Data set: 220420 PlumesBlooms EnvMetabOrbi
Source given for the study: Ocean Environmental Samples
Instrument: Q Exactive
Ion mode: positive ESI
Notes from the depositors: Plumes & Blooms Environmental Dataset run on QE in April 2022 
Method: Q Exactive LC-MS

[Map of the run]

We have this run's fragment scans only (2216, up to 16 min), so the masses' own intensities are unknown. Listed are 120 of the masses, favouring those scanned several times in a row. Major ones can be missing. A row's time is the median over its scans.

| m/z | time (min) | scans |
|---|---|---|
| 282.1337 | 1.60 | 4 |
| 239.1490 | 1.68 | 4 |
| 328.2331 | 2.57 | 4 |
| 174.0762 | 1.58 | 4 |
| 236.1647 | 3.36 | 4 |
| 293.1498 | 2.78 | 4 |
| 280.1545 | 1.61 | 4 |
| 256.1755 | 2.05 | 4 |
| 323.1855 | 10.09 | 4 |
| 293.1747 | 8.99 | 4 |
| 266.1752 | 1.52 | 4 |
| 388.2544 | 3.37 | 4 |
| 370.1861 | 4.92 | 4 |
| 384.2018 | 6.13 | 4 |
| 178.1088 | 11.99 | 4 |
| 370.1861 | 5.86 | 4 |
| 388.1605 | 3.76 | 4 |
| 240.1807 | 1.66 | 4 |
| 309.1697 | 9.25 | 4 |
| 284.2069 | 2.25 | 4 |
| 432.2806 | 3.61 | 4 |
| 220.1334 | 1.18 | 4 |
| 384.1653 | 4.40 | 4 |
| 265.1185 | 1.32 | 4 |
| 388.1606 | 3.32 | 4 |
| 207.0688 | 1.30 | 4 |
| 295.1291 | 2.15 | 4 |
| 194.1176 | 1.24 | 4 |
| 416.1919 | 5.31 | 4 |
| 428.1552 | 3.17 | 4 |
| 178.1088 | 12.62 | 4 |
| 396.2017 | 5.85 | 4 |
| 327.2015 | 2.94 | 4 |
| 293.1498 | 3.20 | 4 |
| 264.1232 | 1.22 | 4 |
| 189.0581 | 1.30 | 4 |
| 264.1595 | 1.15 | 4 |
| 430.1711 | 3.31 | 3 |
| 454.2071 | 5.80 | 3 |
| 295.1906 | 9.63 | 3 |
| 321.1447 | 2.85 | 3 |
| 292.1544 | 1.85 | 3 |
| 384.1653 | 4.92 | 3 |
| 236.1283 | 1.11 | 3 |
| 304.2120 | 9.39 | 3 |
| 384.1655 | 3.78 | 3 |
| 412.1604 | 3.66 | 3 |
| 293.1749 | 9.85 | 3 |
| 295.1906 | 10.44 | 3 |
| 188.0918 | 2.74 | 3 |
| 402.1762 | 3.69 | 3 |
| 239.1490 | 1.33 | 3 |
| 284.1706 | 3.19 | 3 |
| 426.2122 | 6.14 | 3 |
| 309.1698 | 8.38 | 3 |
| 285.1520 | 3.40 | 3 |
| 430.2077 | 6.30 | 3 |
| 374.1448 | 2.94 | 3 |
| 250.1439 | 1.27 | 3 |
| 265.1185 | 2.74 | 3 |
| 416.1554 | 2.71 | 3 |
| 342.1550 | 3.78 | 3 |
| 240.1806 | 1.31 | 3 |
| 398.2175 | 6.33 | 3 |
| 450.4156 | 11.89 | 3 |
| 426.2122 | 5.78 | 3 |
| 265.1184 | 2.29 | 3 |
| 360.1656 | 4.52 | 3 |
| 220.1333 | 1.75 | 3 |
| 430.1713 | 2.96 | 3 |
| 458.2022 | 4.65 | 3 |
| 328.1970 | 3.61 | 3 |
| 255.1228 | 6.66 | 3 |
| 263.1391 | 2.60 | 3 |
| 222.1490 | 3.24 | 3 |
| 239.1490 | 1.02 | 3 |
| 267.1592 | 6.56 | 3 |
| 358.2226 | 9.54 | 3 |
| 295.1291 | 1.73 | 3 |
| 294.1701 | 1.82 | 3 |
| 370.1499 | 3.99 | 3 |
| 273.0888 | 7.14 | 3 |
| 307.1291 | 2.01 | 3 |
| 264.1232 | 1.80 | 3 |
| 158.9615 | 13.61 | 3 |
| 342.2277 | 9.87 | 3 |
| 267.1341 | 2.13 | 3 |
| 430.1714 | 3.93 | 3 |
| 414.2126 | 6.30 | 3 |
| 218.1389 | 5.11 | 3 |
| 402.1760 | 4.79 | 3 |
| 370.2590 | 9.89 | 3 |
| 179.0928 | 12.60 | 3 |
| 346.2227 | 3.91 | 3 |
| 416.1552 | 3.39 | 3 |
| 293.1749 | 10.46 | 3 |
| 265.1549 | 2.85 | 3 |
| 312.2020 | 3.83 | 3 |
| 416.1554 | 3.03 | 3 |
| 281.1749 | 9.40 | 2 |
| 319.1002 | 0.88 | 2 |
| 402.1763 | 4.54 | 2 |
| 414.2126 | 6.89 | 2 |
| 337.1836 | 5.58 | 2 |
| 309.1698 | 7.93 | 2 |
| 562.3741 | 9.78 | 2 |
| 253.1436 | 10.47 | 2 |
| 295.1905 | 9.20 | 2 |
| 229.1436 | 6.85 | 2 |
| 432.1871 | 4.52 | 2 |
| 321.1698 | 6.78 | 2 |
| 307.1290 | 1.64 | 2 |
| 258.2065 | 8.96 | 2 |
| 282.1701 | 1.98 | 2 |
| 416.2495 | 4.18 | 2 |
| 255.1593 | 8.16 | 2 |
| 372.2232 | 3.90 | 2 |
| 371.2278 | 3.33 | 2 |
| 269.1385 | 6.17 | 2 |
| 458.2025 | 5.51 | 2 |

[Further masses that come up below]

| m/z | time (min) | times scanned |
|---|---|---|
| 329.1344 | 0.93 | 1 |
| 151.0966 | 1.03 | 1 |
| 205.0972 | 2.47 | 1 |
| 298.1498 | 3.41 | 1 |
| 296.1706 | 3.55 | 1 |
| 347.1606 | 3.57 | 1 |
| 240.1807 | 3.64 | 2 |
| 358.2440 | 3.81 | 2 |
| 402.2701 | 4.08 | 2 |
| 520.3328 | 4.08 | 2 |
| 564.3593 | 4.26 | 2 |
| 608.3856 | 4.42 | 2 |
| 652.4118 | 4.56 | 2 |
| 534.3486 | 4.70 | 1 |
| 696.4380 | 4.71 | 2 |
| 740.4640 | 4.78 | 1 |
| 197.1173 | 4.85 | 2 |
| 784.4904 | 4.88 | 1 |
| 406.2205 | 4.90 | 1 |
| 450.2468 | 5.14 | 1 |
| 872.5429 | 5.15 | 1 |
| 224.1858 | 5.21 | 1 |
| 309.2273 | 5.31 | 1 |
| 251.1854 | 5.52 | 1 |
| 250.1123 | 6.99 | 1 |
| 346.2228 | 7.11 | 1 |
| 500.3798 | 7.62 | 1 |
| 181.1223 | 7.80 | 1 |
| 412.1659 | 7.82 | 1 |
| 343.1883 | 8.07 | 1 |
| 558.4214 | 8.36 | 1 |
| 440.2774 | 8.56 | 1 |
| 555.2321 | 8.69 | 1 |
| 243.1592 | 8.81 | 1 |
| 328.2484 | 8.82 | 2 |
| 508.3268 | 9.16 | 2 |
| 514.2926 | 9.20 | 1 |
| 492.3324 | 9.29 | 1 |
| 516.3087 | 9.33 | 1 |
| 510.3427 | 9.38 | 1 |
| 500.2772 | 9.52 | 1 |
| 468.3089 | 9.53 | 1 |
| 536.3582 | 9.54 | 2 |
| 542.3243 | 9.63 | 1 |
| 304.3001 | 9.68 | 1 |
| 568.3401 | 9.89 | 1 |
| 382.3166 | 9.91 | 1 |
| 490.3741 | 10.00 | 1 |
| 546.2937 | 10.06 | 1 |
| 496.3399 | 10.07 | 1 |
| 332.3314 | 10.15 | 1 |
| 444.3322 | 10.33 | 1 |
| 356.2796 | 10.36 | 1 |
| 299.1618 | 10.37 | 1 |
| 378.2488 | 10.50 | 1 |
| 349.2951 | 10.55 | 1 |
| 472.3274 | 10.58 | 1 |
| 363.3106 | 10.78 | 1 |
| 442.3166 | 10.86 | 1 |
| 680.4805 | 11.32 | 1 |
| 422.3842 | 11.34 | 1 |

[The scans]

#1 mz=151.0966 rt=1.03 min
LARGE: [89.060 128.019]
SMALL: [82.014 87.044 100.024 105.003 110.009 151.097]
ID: [M+H]+ of C6H14O4, probably Triethylene glycol, OCCOCCOCCO.
Annotated peaks:
- 87.044 C4H7O2+
- 89.060 C4H9O2+ (loss of C2H6O2)
- 151.097 C6H15O4+ (precursor)
Possible structures for C6H14O4 [M+H]+ (probability):
- Triethylene glycol, OCCOCCOCCO (80%)
- not listed (20%)

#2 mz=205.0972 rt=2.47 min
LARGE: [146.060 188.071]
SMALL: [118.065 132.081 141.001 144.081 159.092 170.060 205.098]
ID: C11H12N2O2, seen as [M+H]+. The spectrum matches Tryptophan, NC(Cc1c[nH]c2ccccc12)C(=O)O (MSI level 2). Ambiguous: O=C(O)CNCc1c[nH]c2ccccc12 fits too.
Annotated peaks:
- 118.065 C8H8N+ (loss of C3H5NO2)
- 132.081 C9H10N+ (loss of C2H3NO2)
- 144.081 C10H10N+ (loss of CH3NO2)
- 146.060 C9H8NO+ (loss of C2H5NO)
- 159.092 C10H11N2+ (loss of CH2O2)
- 170.060 C11H8NO+ (loss of H2O + NH3)
- 188.071 C11H10NO2+ (loss of NH3)
- 205.098 C11H13N2O2+ (precursor)

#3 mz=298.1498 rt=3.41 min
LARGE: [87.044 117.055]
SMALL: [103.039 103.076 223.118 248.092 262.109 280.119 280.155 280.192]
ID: [M+NH4]+ of C11H20O8; best candidate, uncertain: COC(=O)COCCOCCOCCOCC(=O)O.
Annotated peaks:
- 87.044 C4H7O2+
- 103.039 C4H7O3+
- 103.076 C5H11O2+
- 117.055 C5H9O3+
- 223.118 C9H19O6+ (loss of C2H5NO2)
Possible structures for C11H20O8 [M+NH4]+ (probability):
- COC(=O)COCCOCCOCCOCC(=O)O (53%)
- not listed (47%)

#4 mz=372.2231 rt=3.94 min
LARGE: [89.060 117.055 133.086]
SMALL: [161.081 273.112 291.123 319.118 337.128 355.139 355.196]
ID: Tentatively COC(=O)COCCOCCOCCOCCOCCOCCO or a related isomer (C15H30O9, [M+NH4]+).
Annotated peaks:
- 89.060 C4H9O2+
- 117.055 C5H9O3+
- 133.086 C6H13O3+
- 161.081 C7H13O4+
- 355.196 C15H31O9+ (loss of NH3)
Possible structures for C15H30O9 [M+NH4]+ (probability):
- COC(=O)COCCOCCOCCOCCOCCOCCO (17%)
- O=C(O)CCOCCOCCOCCOCCOCCOCCO (4%)
- not listed (79%)

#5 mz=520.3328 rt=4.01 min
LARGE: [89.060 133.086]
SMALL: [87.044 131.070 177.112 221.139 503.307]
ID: C22H46O12, seen as [M+NH4]+. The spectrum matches undecaethylene glycol, OCCOCCOCCOCCOCCOCCOCCOCCOCCOCCOCCO (MSI level 2).
Annotated peaks:
- 87.044 C4H7O2+
- 89.060 C4H9O2+
- 131.070 C6H11O3+
- 133.086 C6H13O3+
- 177.112 C8H17O4+
- 221.139 C10H21O5+
- 503.307 C22H47O12+ (loss of NH3)

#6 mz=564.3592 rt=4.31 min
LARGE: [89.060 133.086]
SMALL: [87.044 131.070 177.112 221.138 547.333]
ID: [M+NH4]+ of dodecaethylene glycol (C24H50O13); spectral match. OCCOCCOCCOCCOCCOCCOCCOCCOCCOCCOCCOCCO.
Annotated peaks:
- 87.044 C4H7O2+
- 89.060 C4H9O2+
- 131.070 C6H11O3+
- 133.086 C6H13O3+
- 177.112 C8H17O4+
- 221.138 C10H21O5+
- 547.333 C24H51O13+ (loss of NH3)

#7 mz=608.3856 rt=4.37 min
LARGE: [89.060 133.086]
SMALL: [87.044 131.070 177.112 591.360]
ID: C26H54O14, [M+NH4]+: HO-PEG13-OH or an isomer (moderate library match). OCCOCCOCCOCCOCCOCCOCCOCCOCCOCCOCCOCCOCCO.
Annotated peaks:
- 87.044 C4H7O2+
- 89.060 C4H9O2+
- 133.086 C6H13O3+
- 177.112 C8H17O4+

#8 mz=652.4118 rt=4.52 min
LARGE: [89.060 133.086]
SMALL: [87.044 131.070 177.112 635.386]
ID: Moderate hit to HO-PEG14-OH, OCCOCCOCCOCCOCCOCCOCCOCCOCCOCCOCCOCCOCCOCCO; C28H58O15 as [M+NH4]+. The formula is firmer than the structure.
Annotated peaks:
- 87.044 C4H7O2+
- 89.060 C4H9O2+
- 131.070 C6H11O3+
- 133.086 C6H13O3+
- 177.112 C8H17O4+
- 635.386 C28H59O15+ (loss of NH3)

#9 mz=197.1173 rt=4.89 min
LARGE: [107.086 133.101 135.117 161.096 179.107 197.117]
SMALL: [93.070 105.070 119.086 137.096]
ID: Loliolide, C11H16O3, [M+H]+, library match (level 2). SMILES CC1(C)CC(O)CC2(C)OC(=O)C=C12.
Annotated peaks:
- 93.070 C7H9+
- 105.070 C8H9+ (loss of C3H8O3)
- 107.086 C8H11+ (loss of C3H6O3)
- 119.086 C9H11+ (loss of C2H6O3)
- 133.101 C10H13+ (loss of CH2O2 + H2O)
- 135.117 C10H15+ (loss of CH2O3)
- 137.096 C9H13O+ (loss of C2H4O2)
- 161.096 C11H13O+ (loss of 2 H2O)
- 179.107 C11H15O2+ (loss of H2O)
- 197.117 C11H17O3+ (precursor)

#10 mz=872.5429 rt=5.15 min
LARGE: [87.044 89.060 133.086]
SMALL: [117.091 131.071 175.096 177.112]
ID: [M+NH4]+ of C38H78O20, probably OCCOCCOCCOCCOCCOCCOCCOCCOCCOCCOCCOCCOCCOCCOCCOCCOCCOCCOCCO.
Annotated peaks:
- 87.044 C4H7O2+
- 89.060 C4H9O2+
- 131.071 C6H11O3+
- 133.086 C6H13O3+
- 177.112 C8H17O4+
Possible structures for C38H78O20 [M+NH4]+ (probability):
- OCCOCCOCCOCCOCCOCCOCCOCCOCCOCCOCCOCCOCCOCCOCCOCCOCCOCCOCCO (73%)
- not listed (27%)

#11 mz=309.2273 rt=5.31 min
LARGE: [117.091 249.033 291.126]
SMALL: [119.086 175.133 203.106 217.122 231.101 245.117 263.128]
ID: Tentatively PPG (5), CC(O)COC(C)COC(C)COC(C)COC(C)CO or a related isomer (C15H32O6, [M+H]+). Some main peaks are unassigned, so the spectrum may be mixed.

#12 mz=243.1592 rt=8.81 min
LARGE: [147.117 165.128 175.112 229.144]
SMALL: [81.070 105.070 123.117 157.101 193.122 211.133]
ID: Tentatively the lipid FA 12:2;O2 methyl ester (C13H22O4, [M+H]+).
Annotated peaks:
- 81.070 C6H9+
- 105.070 C8H9+
- 123.117 C9H15+
- 147.117 C11H15+
- 157.101 C12H13+
- 165.128 C11H17O+ (loss of C2H6O3)
- 175.112 C12H15O+
- 193.122 C12H17O2+
- 211.133 C12H19O3+ (loss of CH4O)
- 229.144 C12H21O4+ (loss of CH2)

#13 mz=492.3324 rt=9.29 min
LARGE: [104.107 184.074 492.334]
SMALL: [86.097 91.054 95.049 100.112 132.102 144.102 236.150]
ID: LDGTS 18:5, C28H45NO6, [M+H]+; lyso-DGTS or lyso-DGTA betaine lipid by its class-specific fragments.
Annotated peaks:
- 91.054 C7H7+
- 95.049 C6H7O+
- 100.112 C6H14N+
- 132.102 C6H14NO2+
- 144.102 C7H14NO2+
- 236.150 C10H22NO5+
- 492.334 C28H46NO6+ (precursor)

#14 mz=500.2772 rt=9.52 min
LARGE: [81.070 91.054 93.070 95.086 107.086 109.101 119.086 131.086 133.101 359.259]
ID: Lipid: LPE 20:5 (C25H42NO7P, [M+H]+). Double-bond position and branching are not determined.
Annotated peaks:
- 81.070 C6H9+
- 91.054 C7H7+
- 93.070 C7H9+
- 95.086 C7H11+
- 107.086 C8H11+
- 109.101 C8H13+
- 119.086 C9H11+
- 131.086 C10H11+
- 133.101 C10H13+
- 359.259 C23H35O3+

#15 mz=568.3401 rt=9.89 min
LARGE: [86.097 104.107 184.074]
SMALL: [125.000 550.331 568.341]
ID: Level 3: LPC 22:6 | C30H50NO7P | [M+H]+.
Annotated peaks:
- 86.097 C5H12N+
- 104.107 C5H14NO+
- 125.000 C2H6O4P+
- 184.074 C5H15NO4P+
- 550.331 C30H49NO6P+ (loss of H2O)
- 568.341 C30H51NO7P+ (precursor)

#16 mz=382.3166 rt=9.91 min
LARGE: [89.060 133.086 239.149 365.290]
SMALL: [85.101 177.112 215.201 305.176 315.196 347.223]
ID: Tentatively 3,6,9,12,15-Pentaoxatetracosan-1-ol, CCCCCCCCCOCCOCCOCCOCCOCCO or a related isomer (C19H40O6, [M+NH4]+).
Annotated peaks:
- 85.101 C6H13+
- 89.060 C4H9O2+
- 133.086 C6H13O3+
- 177.112 C8H17O4+
- 239.149 C10H23O6+
- 365.290 C19H41O6+ (loss of NH3)
Possible structures for C19H40O6 [M+NH4]+ (probability):
- 3,6,9,12,15-Pentaoxatetracosan-1-ol, CCCCCCCCCOCCOCCOCCOCCOCCO (32%)
- not listed (68%)

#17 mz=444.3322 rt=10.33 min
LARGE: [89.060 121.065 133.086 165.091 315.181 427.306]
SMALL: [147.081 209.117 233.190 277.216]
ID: [M+NH4]+ of C24H42O6, probably CC(C)(C)CC(C)(C)c1ccc(OCCOCCOCCOCCOCCO)cc1.
Annotated peaks:
- 121.065 C8H9O+
- 147.081 C10H11O+
- 165.091 C10H13O2+
- 209.117 C12H17O3+
- 233.190 C16H25O+
- 315.181 C16H27O6+
- 427.306 C24H43O6+ (loss of NH3)
Possible structures for C24H42O6 [M+NH4]+ (probability):
- CC(C)(C)CC(C)(C)c1ccc(OCCOCCOCCOCCOCCO)cc1 (76%)
- not listed (24%)

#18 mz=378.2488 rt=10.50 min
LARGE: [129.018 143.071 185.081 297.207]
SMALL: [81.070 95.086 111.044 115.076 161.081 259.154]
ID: [M+NH4]+ of C18H32O7; best candidate, uncertain: Tributyl citrate, CCCCOC(=O)CC(O)(CC(=O)OCCCC)C(=O)OCCCC. Class: Carboxylic acids and derivatives.
Annotated peaks:
- 81.070 C6H9+
- 95.086 C7H11+
- 111.044 C6H7O2+
- 115.076 C6H11O2+
- 129.018 C5H5O4+
- 143.071 C7H11O3+
- 161.081 C7H13O4+
- 185.081 C9H13O4+
- 259.154 C13H23O5+
- 297.207 C17H29O4+
Possible structures for C18H32O7 [M+NH4]+ (probability):
- Tributyl citrate, CCCCOC(=O)CC(O)(CC(=O)OCCCC)C(=O)OCCCC (58%)
- tris(2-methylpropyl) 2-hydroxypropane-1,2,3-tricarboxylate, CC(C)COC(=O)CC(O)(CC(=O)OCC(C)C)C(=O)OCC(C)C (10%)
- CCCCOC(=O)CC(O)(CC(=O)OCC(C)C)C(=O)OCC(C)C (4%)
- not listed (28%)

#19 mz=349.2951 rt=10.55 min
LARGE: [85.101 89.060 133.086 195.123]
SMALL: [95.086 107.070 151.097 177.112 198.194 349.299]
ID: Tentatively 2-[2-[2-(2-undecoxyethoxy)ethoxy]ethoxy]ethanol, CCCCCCCCCCCOCCOCCOCCOCCO or a related isomer (C19H40O5, [M+H]+).
Annotated peaks:
- 85.101 C6H13+
- 95.086 C7H11+
- 107.070 C4H11O3+
- 151.097 C6H15O4+
- 195.123 C8H19O5+
- 349.299 C19H41O5+ (precursor)

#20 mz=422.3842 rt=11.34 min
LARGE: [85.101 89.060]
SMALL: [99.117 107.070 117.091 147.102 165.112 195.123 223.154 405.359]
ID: Tentatively 2-[2-[2-(2-pentadecoxyethoxy)ethoxy]ethoxy]ethanol, CCCCCCCCCCCCCCCOCCOCCOCCOCCO or a related isomer (C23H48O5, [M+NH4]+).
Annotated peaks:
- 85.101 C6H13+
- 99.117 C7H15+
- 107.070 C4H11O3+
- 117.091 C6H13O2+
- 147.102 C7H15O3+
- 165.112 C7H17O4+
- 195.123 C8H19O5+
- 223.154 C10H23O5+
- 405.359 C23H49O5+ (loss of NH3)
Possible structures for C23H48O5 [M+NH4]+ (probability):
- 2-[2-[2-(2-pentadecoxyethoxy)ethoxy]ethoxy]ethanol, CCCCCCCCCCCCCCCOCCOCCOCCOCCO (38%)
- 1-[2-[2-[2-(2-ethoxyethoxy)ethoxy]ethoxy]ethoxy]tridecane, CCCCCCCCCCCCCOCCOCCOCCOCCOCC (4%)
- CC(C)CCCC(C)CCCC(C)CCOCCOCCOCCOCCO (3%)
- not listed (55%)

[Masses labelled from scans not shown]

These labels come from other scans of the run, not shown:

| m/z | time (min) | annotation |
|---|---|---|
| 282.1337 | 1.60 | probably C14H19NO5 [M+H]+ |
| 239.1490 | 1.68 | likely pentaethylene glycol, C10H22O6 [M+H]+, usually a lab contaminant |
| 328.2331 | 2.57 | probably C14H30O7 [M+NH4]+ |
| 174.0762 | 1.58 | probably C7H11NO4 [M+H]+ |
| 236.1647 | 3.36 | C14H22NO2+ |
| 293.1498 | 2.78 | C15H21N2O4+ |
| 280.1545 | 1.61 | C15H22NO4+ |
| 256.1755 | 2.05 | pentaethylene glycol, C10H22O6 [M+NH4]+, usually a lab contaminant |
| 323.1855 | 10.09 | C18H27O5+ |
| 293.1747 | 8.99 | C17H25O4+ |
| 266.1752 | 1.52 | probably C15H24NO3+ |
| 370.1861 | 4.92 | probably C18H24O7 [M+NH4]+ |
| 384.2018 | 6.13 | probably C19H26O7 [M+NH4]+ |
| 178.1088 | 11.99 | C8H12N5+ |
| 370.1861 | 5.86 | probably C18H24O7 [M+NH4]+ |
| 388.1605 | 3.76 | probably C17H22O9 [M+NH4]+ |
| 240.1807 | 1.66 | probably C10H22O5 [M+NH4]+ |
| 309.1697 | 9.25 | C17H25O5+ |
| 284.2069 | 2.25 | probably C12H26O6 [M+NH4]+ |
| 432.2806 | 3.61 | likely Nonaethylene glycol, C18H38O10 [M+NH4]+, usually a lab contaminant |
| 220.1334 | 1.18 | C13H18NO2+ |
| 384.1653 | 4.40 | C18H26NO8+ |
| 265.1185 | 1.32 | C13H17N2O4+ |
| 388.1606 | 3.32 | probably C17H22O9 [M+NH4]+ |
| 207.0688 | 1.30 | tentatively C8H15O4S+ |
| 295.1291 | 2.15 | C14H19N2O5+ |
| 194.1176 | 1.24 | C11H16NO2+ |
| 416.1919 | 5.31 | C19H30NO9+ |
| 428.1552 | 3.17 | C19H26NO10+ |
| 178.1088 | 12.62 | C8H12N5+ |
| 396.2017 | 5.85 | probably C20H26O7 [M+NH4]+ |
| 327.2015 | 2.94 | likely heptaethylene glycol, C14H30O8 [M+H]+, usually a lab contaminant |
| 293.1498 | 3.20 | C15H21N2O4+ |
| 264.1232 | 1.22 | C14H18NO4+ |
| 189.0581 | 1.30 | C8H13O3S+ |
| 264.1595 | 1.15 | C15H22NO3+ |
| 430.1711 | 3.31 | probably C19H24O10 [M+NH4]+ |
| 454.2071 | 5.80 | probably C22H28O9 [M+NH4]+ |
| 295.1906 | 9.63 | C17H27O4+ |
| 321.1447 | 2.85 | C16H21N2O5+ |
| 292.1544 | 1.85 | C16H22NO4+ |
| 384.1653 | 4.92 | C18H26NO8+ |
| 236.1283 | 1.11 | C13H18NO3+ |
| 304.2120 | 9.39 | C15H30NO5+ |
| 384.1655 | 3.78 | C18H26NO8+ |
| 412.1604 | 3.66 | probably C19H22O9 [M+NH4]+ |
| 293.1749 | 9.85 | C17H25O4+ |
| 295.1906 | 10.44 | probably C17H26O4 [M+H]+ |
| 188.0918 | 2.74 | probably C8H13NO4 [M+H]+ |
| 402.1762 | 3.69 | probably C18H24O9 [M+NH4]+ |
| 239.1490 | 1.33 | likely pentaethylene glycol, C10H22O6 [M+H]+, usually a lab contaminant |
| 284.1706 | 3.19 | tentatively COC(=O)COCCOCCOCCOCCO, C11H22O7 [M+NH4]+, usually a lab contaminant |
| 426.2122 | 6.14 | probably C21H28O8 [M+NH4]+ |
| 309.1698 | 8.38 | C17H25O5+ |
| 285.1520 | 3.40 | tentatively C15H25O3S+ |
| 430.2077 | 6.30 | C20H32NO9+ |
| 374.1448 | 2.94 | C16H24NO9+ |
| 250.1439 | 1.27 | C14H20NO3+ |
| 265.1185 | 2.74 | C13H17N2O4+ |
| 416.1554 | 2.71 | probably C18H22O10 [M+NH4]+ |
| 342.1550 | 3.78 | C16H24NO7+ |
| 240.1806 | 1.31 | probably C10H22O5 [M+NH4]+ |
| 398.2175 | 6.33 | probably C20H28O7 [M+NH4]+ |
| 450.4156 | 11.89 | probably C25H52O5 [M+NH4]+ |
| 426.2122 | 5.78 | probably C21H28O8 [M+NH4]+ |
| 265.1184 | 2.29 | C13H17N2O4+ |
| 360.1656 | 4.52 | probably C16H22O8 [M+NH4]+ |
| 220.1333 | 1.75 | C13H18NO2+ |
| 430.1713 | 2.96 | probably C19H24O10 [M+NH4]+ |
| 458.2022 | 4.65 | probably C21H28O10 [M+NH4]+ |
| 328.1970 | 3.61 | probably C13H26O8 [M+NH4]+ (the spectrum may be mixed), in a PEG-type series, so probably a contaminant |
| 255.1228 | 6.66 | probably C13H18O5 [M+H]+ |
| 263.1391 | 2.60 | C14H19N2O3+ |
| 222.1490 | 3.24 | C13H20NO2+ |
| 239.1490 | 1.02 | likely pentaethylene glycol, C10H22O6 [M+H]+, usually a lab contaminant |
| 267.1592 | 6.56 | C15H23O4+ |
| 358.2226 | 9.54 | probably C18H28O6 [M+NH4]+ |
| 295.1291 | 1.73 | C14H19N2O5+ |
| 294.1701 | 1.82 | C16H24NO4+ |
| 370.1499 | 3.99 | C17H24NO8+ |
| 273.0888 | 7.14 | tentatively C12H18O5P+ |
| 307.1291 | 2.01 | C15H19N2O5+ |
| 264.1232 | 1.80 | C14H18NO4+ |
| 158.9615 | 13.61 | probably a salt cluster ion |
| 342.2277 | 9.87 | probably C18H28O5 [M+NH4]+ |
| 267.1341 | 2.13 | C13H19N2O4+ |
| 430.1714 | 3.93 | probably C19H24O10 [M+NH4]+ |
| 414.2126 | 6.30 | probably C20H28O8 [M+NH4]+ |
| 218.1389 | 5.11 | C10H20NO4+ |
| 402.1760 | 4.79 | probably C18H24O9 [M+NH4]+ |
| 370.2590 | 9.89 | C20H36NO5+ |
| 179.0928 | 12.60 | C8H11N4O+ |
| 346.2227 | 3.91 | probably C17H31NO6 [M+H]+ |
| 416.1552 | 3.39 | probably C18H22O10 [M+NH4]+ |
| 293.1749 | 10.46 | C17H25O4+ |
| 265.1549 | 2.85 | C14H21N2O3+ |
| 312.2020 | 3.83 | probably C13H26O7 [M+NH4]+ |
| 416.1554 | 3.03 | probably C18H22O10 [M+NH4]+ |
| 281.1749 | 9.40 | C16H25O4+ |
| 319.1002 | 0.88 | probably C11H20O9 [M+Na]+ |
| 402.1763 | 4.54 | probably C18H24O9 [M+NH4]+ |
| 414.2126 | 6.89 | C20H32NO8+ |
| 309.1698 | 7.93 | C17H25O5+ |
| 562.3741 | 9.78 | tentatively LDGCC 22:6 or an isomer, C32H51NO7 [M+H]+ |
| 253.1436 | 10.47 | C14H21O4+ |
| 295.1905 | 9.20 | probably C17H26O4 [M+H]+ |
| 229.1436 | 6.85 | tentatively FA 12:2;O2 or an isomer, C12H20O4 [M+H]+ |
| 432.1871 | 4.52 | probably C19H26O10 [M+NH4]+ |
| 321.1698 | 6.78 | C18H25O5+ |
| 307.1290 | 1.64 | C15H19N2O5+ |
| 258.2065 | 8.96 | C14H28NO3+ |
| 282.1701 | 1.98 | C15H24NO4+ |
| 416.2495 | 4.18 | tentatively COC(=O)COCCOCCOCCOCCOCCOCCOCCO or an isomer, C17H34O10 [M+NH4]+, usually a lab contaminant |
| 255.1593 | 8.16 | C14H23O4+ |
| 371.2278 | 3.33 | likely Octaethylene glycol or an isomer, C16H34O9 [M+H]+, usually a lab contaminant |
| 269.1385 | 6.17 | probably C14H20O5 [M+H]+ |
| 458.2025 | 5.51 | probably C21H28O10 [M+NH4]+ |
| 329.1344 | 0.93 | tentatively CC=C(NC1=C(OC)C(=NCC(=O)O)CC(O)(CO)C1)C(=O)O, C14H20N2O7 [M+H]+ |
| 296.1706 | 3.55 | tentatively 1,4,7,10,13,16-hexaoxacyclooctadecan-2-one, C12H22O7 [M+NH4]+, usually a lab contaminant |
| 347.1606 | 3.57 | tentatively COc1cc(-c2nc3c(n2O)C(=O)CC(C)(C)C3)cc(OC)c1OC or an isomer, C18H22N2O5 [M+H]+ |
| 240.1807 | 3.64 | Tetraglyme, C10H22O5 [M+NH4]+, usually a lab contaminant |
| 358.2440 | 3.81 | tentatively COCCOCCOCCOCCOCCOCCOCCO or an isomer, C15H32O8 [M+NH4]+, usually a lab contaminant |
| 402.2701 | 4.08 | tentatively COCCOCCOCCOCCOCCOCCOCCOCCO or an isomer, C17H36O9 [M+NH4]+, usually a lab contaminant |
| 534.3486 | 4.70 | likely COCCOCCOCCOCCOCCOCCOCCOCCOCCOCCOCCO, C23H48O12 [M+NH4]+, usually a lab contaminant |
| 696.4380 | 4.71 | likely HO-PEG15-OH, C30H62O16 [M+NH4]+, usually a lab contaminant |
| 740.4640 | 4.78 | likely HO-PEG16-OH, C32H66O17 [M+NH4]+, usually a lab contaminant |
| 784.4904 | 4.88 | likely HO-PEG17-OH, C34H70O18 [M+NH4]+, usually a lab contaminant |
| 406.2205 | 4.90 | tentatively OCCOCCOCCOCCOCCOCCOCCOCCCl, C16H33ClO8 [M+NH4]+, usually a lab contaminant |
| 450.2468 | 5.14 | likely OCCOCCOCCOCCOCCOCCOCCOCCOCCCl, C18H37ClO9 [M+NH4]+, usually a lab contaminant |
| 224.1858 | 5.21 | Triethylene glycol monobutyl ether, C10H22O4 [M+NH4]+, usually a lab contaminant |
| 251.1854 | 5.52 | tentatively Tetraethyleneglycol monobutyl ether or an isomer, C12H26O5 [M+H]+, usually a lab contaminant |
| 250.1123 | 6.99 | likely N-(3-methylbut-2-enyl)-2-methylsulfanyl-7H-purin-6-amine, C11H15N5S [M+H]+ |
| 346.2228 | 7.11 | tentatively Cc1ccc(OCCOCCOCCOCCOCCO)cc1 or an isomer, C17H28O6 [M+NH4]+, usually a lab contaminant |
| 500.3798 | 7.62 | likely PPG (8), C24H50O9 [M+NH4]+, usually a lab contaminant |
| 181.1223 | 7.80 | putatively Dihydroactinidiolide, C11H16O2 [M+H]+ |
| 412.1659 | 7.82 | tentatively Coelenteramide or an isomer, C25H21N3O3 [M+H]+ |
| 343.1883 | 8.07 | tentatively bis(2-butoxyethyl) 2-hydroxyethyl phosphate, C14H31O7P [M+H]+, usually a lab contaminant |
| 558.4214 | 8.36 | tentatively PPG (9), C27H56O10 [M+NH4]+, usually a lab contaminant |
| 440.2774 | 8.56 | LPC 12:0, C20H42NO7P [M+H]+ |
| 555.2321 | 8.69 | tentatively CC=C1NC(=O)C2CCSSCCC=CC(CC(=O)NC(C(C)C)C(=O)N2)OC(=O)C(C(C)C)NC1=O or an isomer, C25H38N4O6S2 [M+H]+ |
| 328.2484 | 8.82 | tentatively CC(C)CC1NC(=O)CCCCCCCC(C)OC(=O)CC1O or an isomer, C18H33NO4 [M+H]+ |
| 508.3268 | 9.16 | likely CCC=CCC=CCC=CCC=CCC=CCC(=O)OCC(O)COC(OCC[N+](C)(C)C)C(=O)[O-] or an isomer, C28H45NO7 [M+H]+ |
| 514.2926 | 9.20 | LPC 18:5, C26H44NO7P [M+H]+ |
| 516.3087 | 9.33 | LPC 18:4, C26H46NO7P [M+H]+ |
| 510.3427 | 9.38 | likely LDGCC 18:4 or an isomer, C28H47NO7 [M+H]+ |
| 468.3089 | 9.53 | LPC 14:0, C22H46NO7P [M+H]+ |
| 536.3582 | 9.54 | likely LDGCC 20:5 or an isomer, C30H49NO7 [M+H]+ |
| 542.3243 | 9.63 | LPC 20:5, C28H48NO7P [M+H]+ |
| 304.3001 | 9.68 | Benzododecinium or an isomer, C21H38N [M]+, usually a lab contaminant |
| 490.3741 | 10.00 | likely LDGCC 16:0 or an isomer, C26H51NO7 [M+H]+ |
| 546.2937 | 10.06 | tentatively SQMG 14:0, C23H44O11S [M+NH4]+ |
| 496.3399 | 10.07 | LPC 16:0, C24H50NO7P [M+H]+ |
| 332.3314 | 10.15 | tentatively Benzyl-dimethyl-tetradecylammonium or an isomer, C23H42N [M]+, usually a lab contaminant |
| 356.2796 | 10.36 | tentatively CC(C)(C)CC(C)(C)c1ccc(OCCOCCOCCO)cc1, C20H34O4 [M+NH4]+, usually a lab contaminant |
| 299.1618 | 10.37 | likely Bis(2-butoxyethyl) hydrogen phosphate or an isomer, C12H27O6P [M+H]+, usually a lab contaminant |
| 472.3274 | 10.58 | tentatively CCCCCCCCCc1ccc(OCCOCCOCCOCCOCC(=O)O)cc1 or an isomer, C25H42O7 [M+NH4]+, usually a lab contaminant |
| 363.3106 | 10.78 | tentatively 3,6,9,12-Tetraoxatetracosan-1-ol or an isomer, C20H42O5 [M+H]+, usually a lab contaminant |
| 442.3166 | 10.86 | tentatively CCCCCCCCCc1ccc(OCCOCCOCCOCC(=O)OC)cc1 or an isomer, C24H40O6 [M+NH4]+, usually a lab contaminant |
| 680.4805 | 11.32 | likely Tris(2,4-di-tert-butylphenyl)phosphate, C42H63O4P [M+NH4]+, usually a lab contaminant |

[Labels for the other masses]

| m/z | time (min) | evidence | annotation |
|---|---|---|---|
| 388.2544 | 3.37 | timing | probably [M+NH4]+ of the molecule that gives 371.2278 (likely Octaethylene glycol or an isomer), usually a lab contaminant |
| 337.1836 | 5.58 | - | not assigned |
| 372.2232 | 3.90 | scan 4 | tentatively COC(=O)COCCOCCOCCOCCOCCOCCO or an isomer, C15H30O9 [M+NH4]+, usually a lab contaminant |
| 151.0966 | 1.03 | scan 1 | likely Triethylene glycol, C6H14O4 [M+H]+, usually a lab contaminant |
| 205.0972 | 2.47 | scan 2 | putatively Tryptophan or an isomer, C11H12N2O2 [M+H]+ |
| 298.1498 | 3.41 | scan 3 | tentatively COC(=O)COCCOCCOCCOCC(=O)O, C11H20O8 [M+NH4]+, usually a lab contaminant |
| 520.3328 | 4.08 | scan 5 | putatively undecaethylene glycol, C22H46O12 [M+NH4]+, usually a lab contaminant |
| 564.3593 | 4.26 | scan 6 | putatively dodecaethylene glycol, C24H50O13 [M+NH4]+, usually a lab contaminant |
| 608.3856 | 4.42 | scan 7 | tentatively HO-PEG13-OH or an isomer, C26H54O14 [M+NH4]+, usually a lab contaminant |
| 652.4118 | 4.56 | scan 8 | tentatively HO-PEG14-OH or an isomer, C28H58O15 [M+NH4]+, usually a lab contaminant |
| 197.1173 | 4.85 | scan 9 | putatively Loliolide, C11H16O3 [M+H]+ |
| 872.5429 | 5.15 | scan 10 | likely OCCOCCOCCOCCOCCOCCOCCOCCOCCOCCOCCOCCOCCOCCOCCOCCOCCOCCOCCO, C38H78O20 [M+NH4]+, usually a lab contaminant |
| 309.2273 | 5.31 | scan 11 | tentatively PPG (5) or an isomer, C15H32O6 [M+H]+ (the spectrum may be mixed), usually a lab contaminant |
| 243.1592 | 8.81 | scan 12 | tentatively FA 12:2;O2 methyl ester, C13H22O4 [M+H]+ |
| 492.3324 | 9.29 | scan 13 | LDGTS 18:5, C28H45NO6 [M+H]+ |
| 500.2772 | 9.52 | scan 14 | LPE 20:5, C25H42NO7P [M+H]+ |
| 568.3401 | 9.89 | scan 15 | LPC 22:6, C30H50NO7P [M+H]+ |
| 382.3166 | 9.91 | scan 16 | tentatively 3,6,9,12,15-Pentaoxatetracosan-1-ol or an isomer, C19H40O6 [M+NH4]+, usually a lab contaminant |
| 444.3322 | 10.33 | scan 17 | likely CC(C)(C)CC(C)(C)c1ccc(OCCOCCOCCOCCOCCO)cc1, C24H42O6 [M+NH4]+, usually a lab contaminant |
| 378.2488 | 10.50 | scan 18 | tentatively Tributyl citrate, C18H32O7 [M+NH4]+, usually a lab contaminant |
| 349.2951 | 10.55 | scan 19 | tentatively 2-[2-[2-(2-undecoxyethoxy)ethoxy]ethoxy]ethanol or an isomer, C19H40O5 [M+H]+, usually a lab contaminant |
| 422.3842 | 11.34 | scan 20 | tentatively 2-[2-[2-(2-pentadecoxyethoxy)ethoxy]ethoxy]ethanol or an isomer, C23H48O5 [M+NH4]+, usually a lab contaminant |

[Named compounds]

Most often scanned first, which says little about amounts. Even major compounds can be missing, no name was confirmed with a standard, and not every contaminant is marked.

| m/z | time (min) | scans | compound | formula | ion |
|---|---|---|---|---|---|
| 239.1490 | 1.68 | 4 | likely pentaethylene glycol, usually a lab contaminant | C10H22O6 | [M+H]+ |
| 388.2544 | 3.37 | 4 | likely Octaethylene glycol or an isomer, usually a lab contaminant | C16H34O9 | probably [M+NH4]+ |
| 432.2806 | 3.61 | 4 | likely Nonaethylene glycol, usually a lab contaminant | C18H38O10 | [M+NH4]+ |
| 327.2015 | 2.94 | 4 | likely heptaethylene glycol, usually a lab contaminant | C14H30O8 | [M+H]+ |
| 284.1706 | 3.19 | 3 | tentatively COC(=O)COCCOCCOCCOCCO, usually a lab contaminant | C11H22O7 | [M+NH4]+ |
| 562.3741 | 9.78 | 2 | tentatively LDGCC 22:6 or an isomer | C32H51NO7 | [M+H]+ |
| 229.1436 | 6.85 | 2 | tentatively FA 12:2;O2 or an isomer | C12H20O4 | [M+H]+ |
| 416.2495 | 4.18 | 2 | tentatively COC(=O)COCCOCCOCCOCCOCCOCCOCCO or an isomer, usually a lab contaminant | C17H34O10 | [M+NH4]+ |
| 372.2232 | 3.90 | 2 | tentatively COC(=O)COCCOCCOCCOCCOCCOCCO or an isomer, usually a lab contaminant | C15H30O9 | [M+NH4]+ |
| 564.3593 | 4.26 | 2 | putatively dodecaethylene glycol, usually a lab contaminant | C24H50O13 | [M+NH4]+ |
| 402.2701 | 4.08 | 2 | tentatively COCCOCCOCCOCCOCCOCCOCCOCCO or an isomer, usually a lab contaminant | C17H36O9 | [M+NH4]+ |
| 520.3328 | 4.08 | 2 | putatively undecaethylene glycol, usually a lab contaminant | C22H46O12 | [M+NH4]+ |
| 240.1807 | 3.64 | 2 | Tetraglyme, usually a lab contaminant | C10H22O5 | [M+NH4]+ |
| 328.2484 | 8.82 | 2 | tentatively CC(C)CC1NC(=O)CCCCCCCC(C)OC(=O)CC1O or an isomer | C18H33NO4 | [M+H]+ |
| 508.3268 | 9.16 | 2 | likely CCC=CCC=CCC=CCC=CCC=CCC(=O)OCC(O)COC(OCC[N+](C)(C)C)C(=O)[O-] or an isomer | C28H45NO7 | [M+H]+ |
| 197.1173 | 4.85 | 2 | putatively Loliolide | C11H16O3 | [M+H]+ |
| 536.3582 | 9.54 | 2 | likely LDGCC 20:5 or an isomer | C30H49NO7 | [M+H]+ |
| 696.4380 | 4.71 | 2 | likely HO-PEG15-OH, usually a lab contaminant | C30H62O16 | [M+NH4]+ |
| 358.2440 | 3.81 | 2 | tentatively COCCOCCOCCOCCOCCOCCOCCO or an isomer, usually a lab contaminant | C15H32O8 | [M+NH4]+ |
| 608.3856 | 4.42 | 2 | tentatively HO-PEG13-OH or an isomer, usually a lab contaminant | C26H54O14 | [M+NH4]+ |
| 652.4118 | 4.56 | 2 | tentatively HO-PEG14-OH or an isomer, usually a lab contaminant | C28H58O15 | [M+NH4]+ |
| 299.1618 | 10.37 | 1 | likely Bis(2-butoxyethyl) hydrogen phosphate or an isomer, usually a lab contaminant | C12H27O6P | [M+H]+ |
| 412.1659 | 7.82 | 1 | tentatively Coelenteramide or an isomer | C25H21N3O3 | [M+H]+ |
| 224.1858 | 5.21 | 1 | Triethylene glycol monobutyl ether, usually a lab contaminant | C10H22O4 | [M+NH4]+ |
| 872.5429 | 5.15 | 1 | likely OCCOCCOCCOCCOCCOCCOCCOCCOCCOCCOCCOCCOCCOCCOCCOCCOCCOCCOCCO, usually a lab contaminant | C38H78O20 | [M+NH4]+ |
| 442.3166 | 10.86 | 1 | tentatively CCCCCCCCCc1ccc(OCCOCCOCCOCC(=O)OC)cc1 or an isomer, usually a lab contaminant | C24H40O6 | [M+NH4]+ |
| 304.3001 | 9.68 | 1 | Benzododecinium or an isomer, usually a lab contaminant | C21H38N | [M]+ |
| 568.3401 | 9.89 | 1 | LPC 22:6 | C30H50NO7P | [M+H]+ |
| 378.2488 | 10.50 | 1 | tentatively Tributyl citrate, usually a lab contaminant | C18H32O7 | [M+NH4]+ |
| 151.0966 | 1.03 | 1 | likely Triethylene glycol, usually a lab contaminant | C6H14O4 | [M+H]+ |
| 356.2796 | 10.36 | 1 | tentatively CC(C)(C)CC(C)(C)c1ccc(OCCOCCOCCO)cc1, usually a lab contaminant | C20H34O4 | [M+NH4]+ |
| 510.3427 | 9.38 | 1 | likely LDGCC 18:4 or an isomer | C28H47NO7 | [M+H]+ |
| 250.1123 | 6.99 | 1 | likely N-(3-methylbut-2-enyl)-2-methylsulfanyl-7H-purin-6-amine | C11H15N5S | [M+H]+ |
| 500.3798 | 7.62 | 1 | likely PPG (8), usually a lab contaminant | C24H50O9 | [M+NH4]+ |
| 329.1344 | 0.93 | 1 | tentatively CC=C(NC1=C(OC)C(=NCC(=O)O)CC(O)(CO)C1)C(=O)O | C14H20N2O7 | [M+H]+ |
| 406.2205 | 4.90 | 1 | tentatively OCCOCCOCCOCCOCCOCCOCCOCCCl, usually a lab contaminant | C16H33ClO8 | [M+NH4]+ |
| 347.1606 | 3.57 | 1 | tentatively COc1cc(-c2nc3c(n2O)C(=O)CC(C)(C)C3)cc(OC)c1OC or an isomer | C18H22N2O5 | [M+H]+ |
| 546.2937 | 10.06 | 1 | tentatively SQMG 14:0 | C23H44O11S | [M+NH4]+ |
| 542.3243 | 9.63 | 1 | LPC 20:5 | C28H48NO7P | [M+H]+ |
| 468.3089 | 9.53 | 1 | LPC 14:0 | C22H46NO7P | [M+H]+ |
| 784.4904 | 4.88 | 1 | likely HO-PEG17-OH, usually a lab contaminant | C34H70O18 | [M+NH4]+ |
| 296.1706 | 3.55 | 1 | tentatively 1,4,7,10,13,16-hexaoxacyclooctadecan-2-one, usually a lab contaminant | C12H22O7 | [M+NH4]+ |
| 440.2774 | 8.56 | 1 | LPC 12:0 | C20H42NO7P | [M+H]+ |
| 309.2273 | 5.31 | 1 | tentatively PPG (5) or an isomer (the spectrum may be mixed), usually a lab contaminant | C15H32O6 | [M+H]+ |
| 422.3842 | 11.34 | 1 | tentatively 2-[2-[2-(2-pentadecoxyethoxy)ethoxy]ethoxy]ethanol or an isomer, usually a lab contaminant | C23H48O5 | [M+NH4]+ |
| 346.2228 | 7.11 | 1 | tentatively Cc1ccc(OCCOCCOCCOCCOCCO)cc1 or an isomer, usually a lab contaminant | C17H28O6 | [M+NH4]+ |
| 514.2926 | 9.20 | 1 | LPC 18:5 | C26H44NO7P | [M+H]+ |
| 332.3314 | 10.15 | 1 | tentatively Benzyl-dimethyl-tetradecylammonium or an isomer, usually a lab contaminant | C23H42N | [M]+ |
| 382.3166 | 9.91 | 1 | tentatively 3,6,9,12,15-Pentaoxatetracosan-1-ol or an isomer, usually a lab contaminant | C19H40O6 | [M+NH4]+ |
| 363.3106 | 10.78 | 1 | tentatively 3,6,9,12-Tetraoxatetracosan-1-ol or an isomer, usually a lab contaminant | C20H42O5 | [M+H]+ |
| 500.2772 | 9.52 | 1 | LPE 20:5 | C25H42NO7P | [M+H]+ |
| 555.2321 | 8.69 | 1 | tentatively CC=C1NC(=O)C2CCSSCCC=CC(CC(=O)NC(C(C)C)C(=O)N2)OC(=O)C(C(C)C)NC1=O or an isomer | C25H38N4O6S2 | [M+H]+ |
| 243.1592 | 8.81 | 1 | tentatively FA 12:2;O2 methyl ester | C13H22O4 | [M+H]+ |
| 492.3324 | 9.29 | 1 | LDGTS 18:5 | C28H45NO6 | [M+H]+ |
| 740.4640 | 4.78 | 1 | likely HO-PEG16-OH, usually a lab contaminant | C32H66O17 | [M+NH4]+ |
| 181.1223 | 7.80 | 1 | putatively Dihydroactinidiolide | C11H16O2 | [M+H]+ |
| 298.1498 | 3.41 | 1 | tentatively COC(=O)COCCOCCOCCOCC(=O)O, usually a lab contaminant | C11H20O8 | [M+NH4]+ |
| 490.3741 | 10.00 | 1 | likely LDGCC 16:0 or an isomer | C26H51NO7 | [M+H]+ |
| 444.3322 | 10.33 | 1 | likely CC(C)(C)CC(C)(C)c1ccc(OCCOCCOCCOCCOCCO)cc1, usually a lab contaminant | C24H42O6 | [M+NH4]+ |
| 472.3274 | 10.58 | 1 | tentatively CCCCCCCCCc1ccc(OCCOCCOCCOCCOCC(=O)O)cc1 or an isomer, usually a lab contaminant | C25H42O7 | [M+NH4]+ |
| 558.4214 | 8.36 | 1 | tentatively PPG (9), usually a lab contaminant | C27H56O10 | [M+NH4]+ |
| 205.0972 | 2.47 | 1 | putatively Tryptophan or an isomer | C11H12N2O2 | [M+H]+ |
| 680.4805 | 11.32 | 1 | likely Tris(2,4-di-tert-butylphenyl)phosphate, usually a lab contaminant | C42H63O4P | [M+NH4]+ |
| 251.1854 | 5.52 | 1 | tentatively Tetraethyleneglycol monobutyl ether or an isomer, usually a lab contaminant | C12H26O5 | [M+H]+ |
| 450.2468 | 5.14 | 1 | likely OCCOCCOCCOCCOCCOCCOCCOCCOCCCl, usually a lab contaminant | C18H37ClO9 | [M+NH4]+ |
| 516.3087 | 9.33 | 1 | LPC 18:4 | C26H46NO7P | [M+H]+ |
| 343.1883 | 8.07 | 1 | tentatively bis(2-butoxyethyl) 2-hydroxyethyl phosphate, usually a lab contaminant | C14H31O7P | [M+H]+ |
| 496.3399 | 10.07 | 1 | LPC 16:0 | C24H50NO7P | [M+H]+ |
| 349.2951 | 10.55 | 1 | tentatively 2-[2-[2-(2-undecoxyethoxy)ethoxy]ethoxy]ethanol or an isomer, usually a lab contaminant | C19H40O5 | [M+H]+ |
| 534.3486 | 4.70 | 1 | likely COCCOCCOCCOCCOCCOCCOCCOCCOCCOCCOCCO, usually a lab contaminant | C23H48O12 | [M+NH4]+ |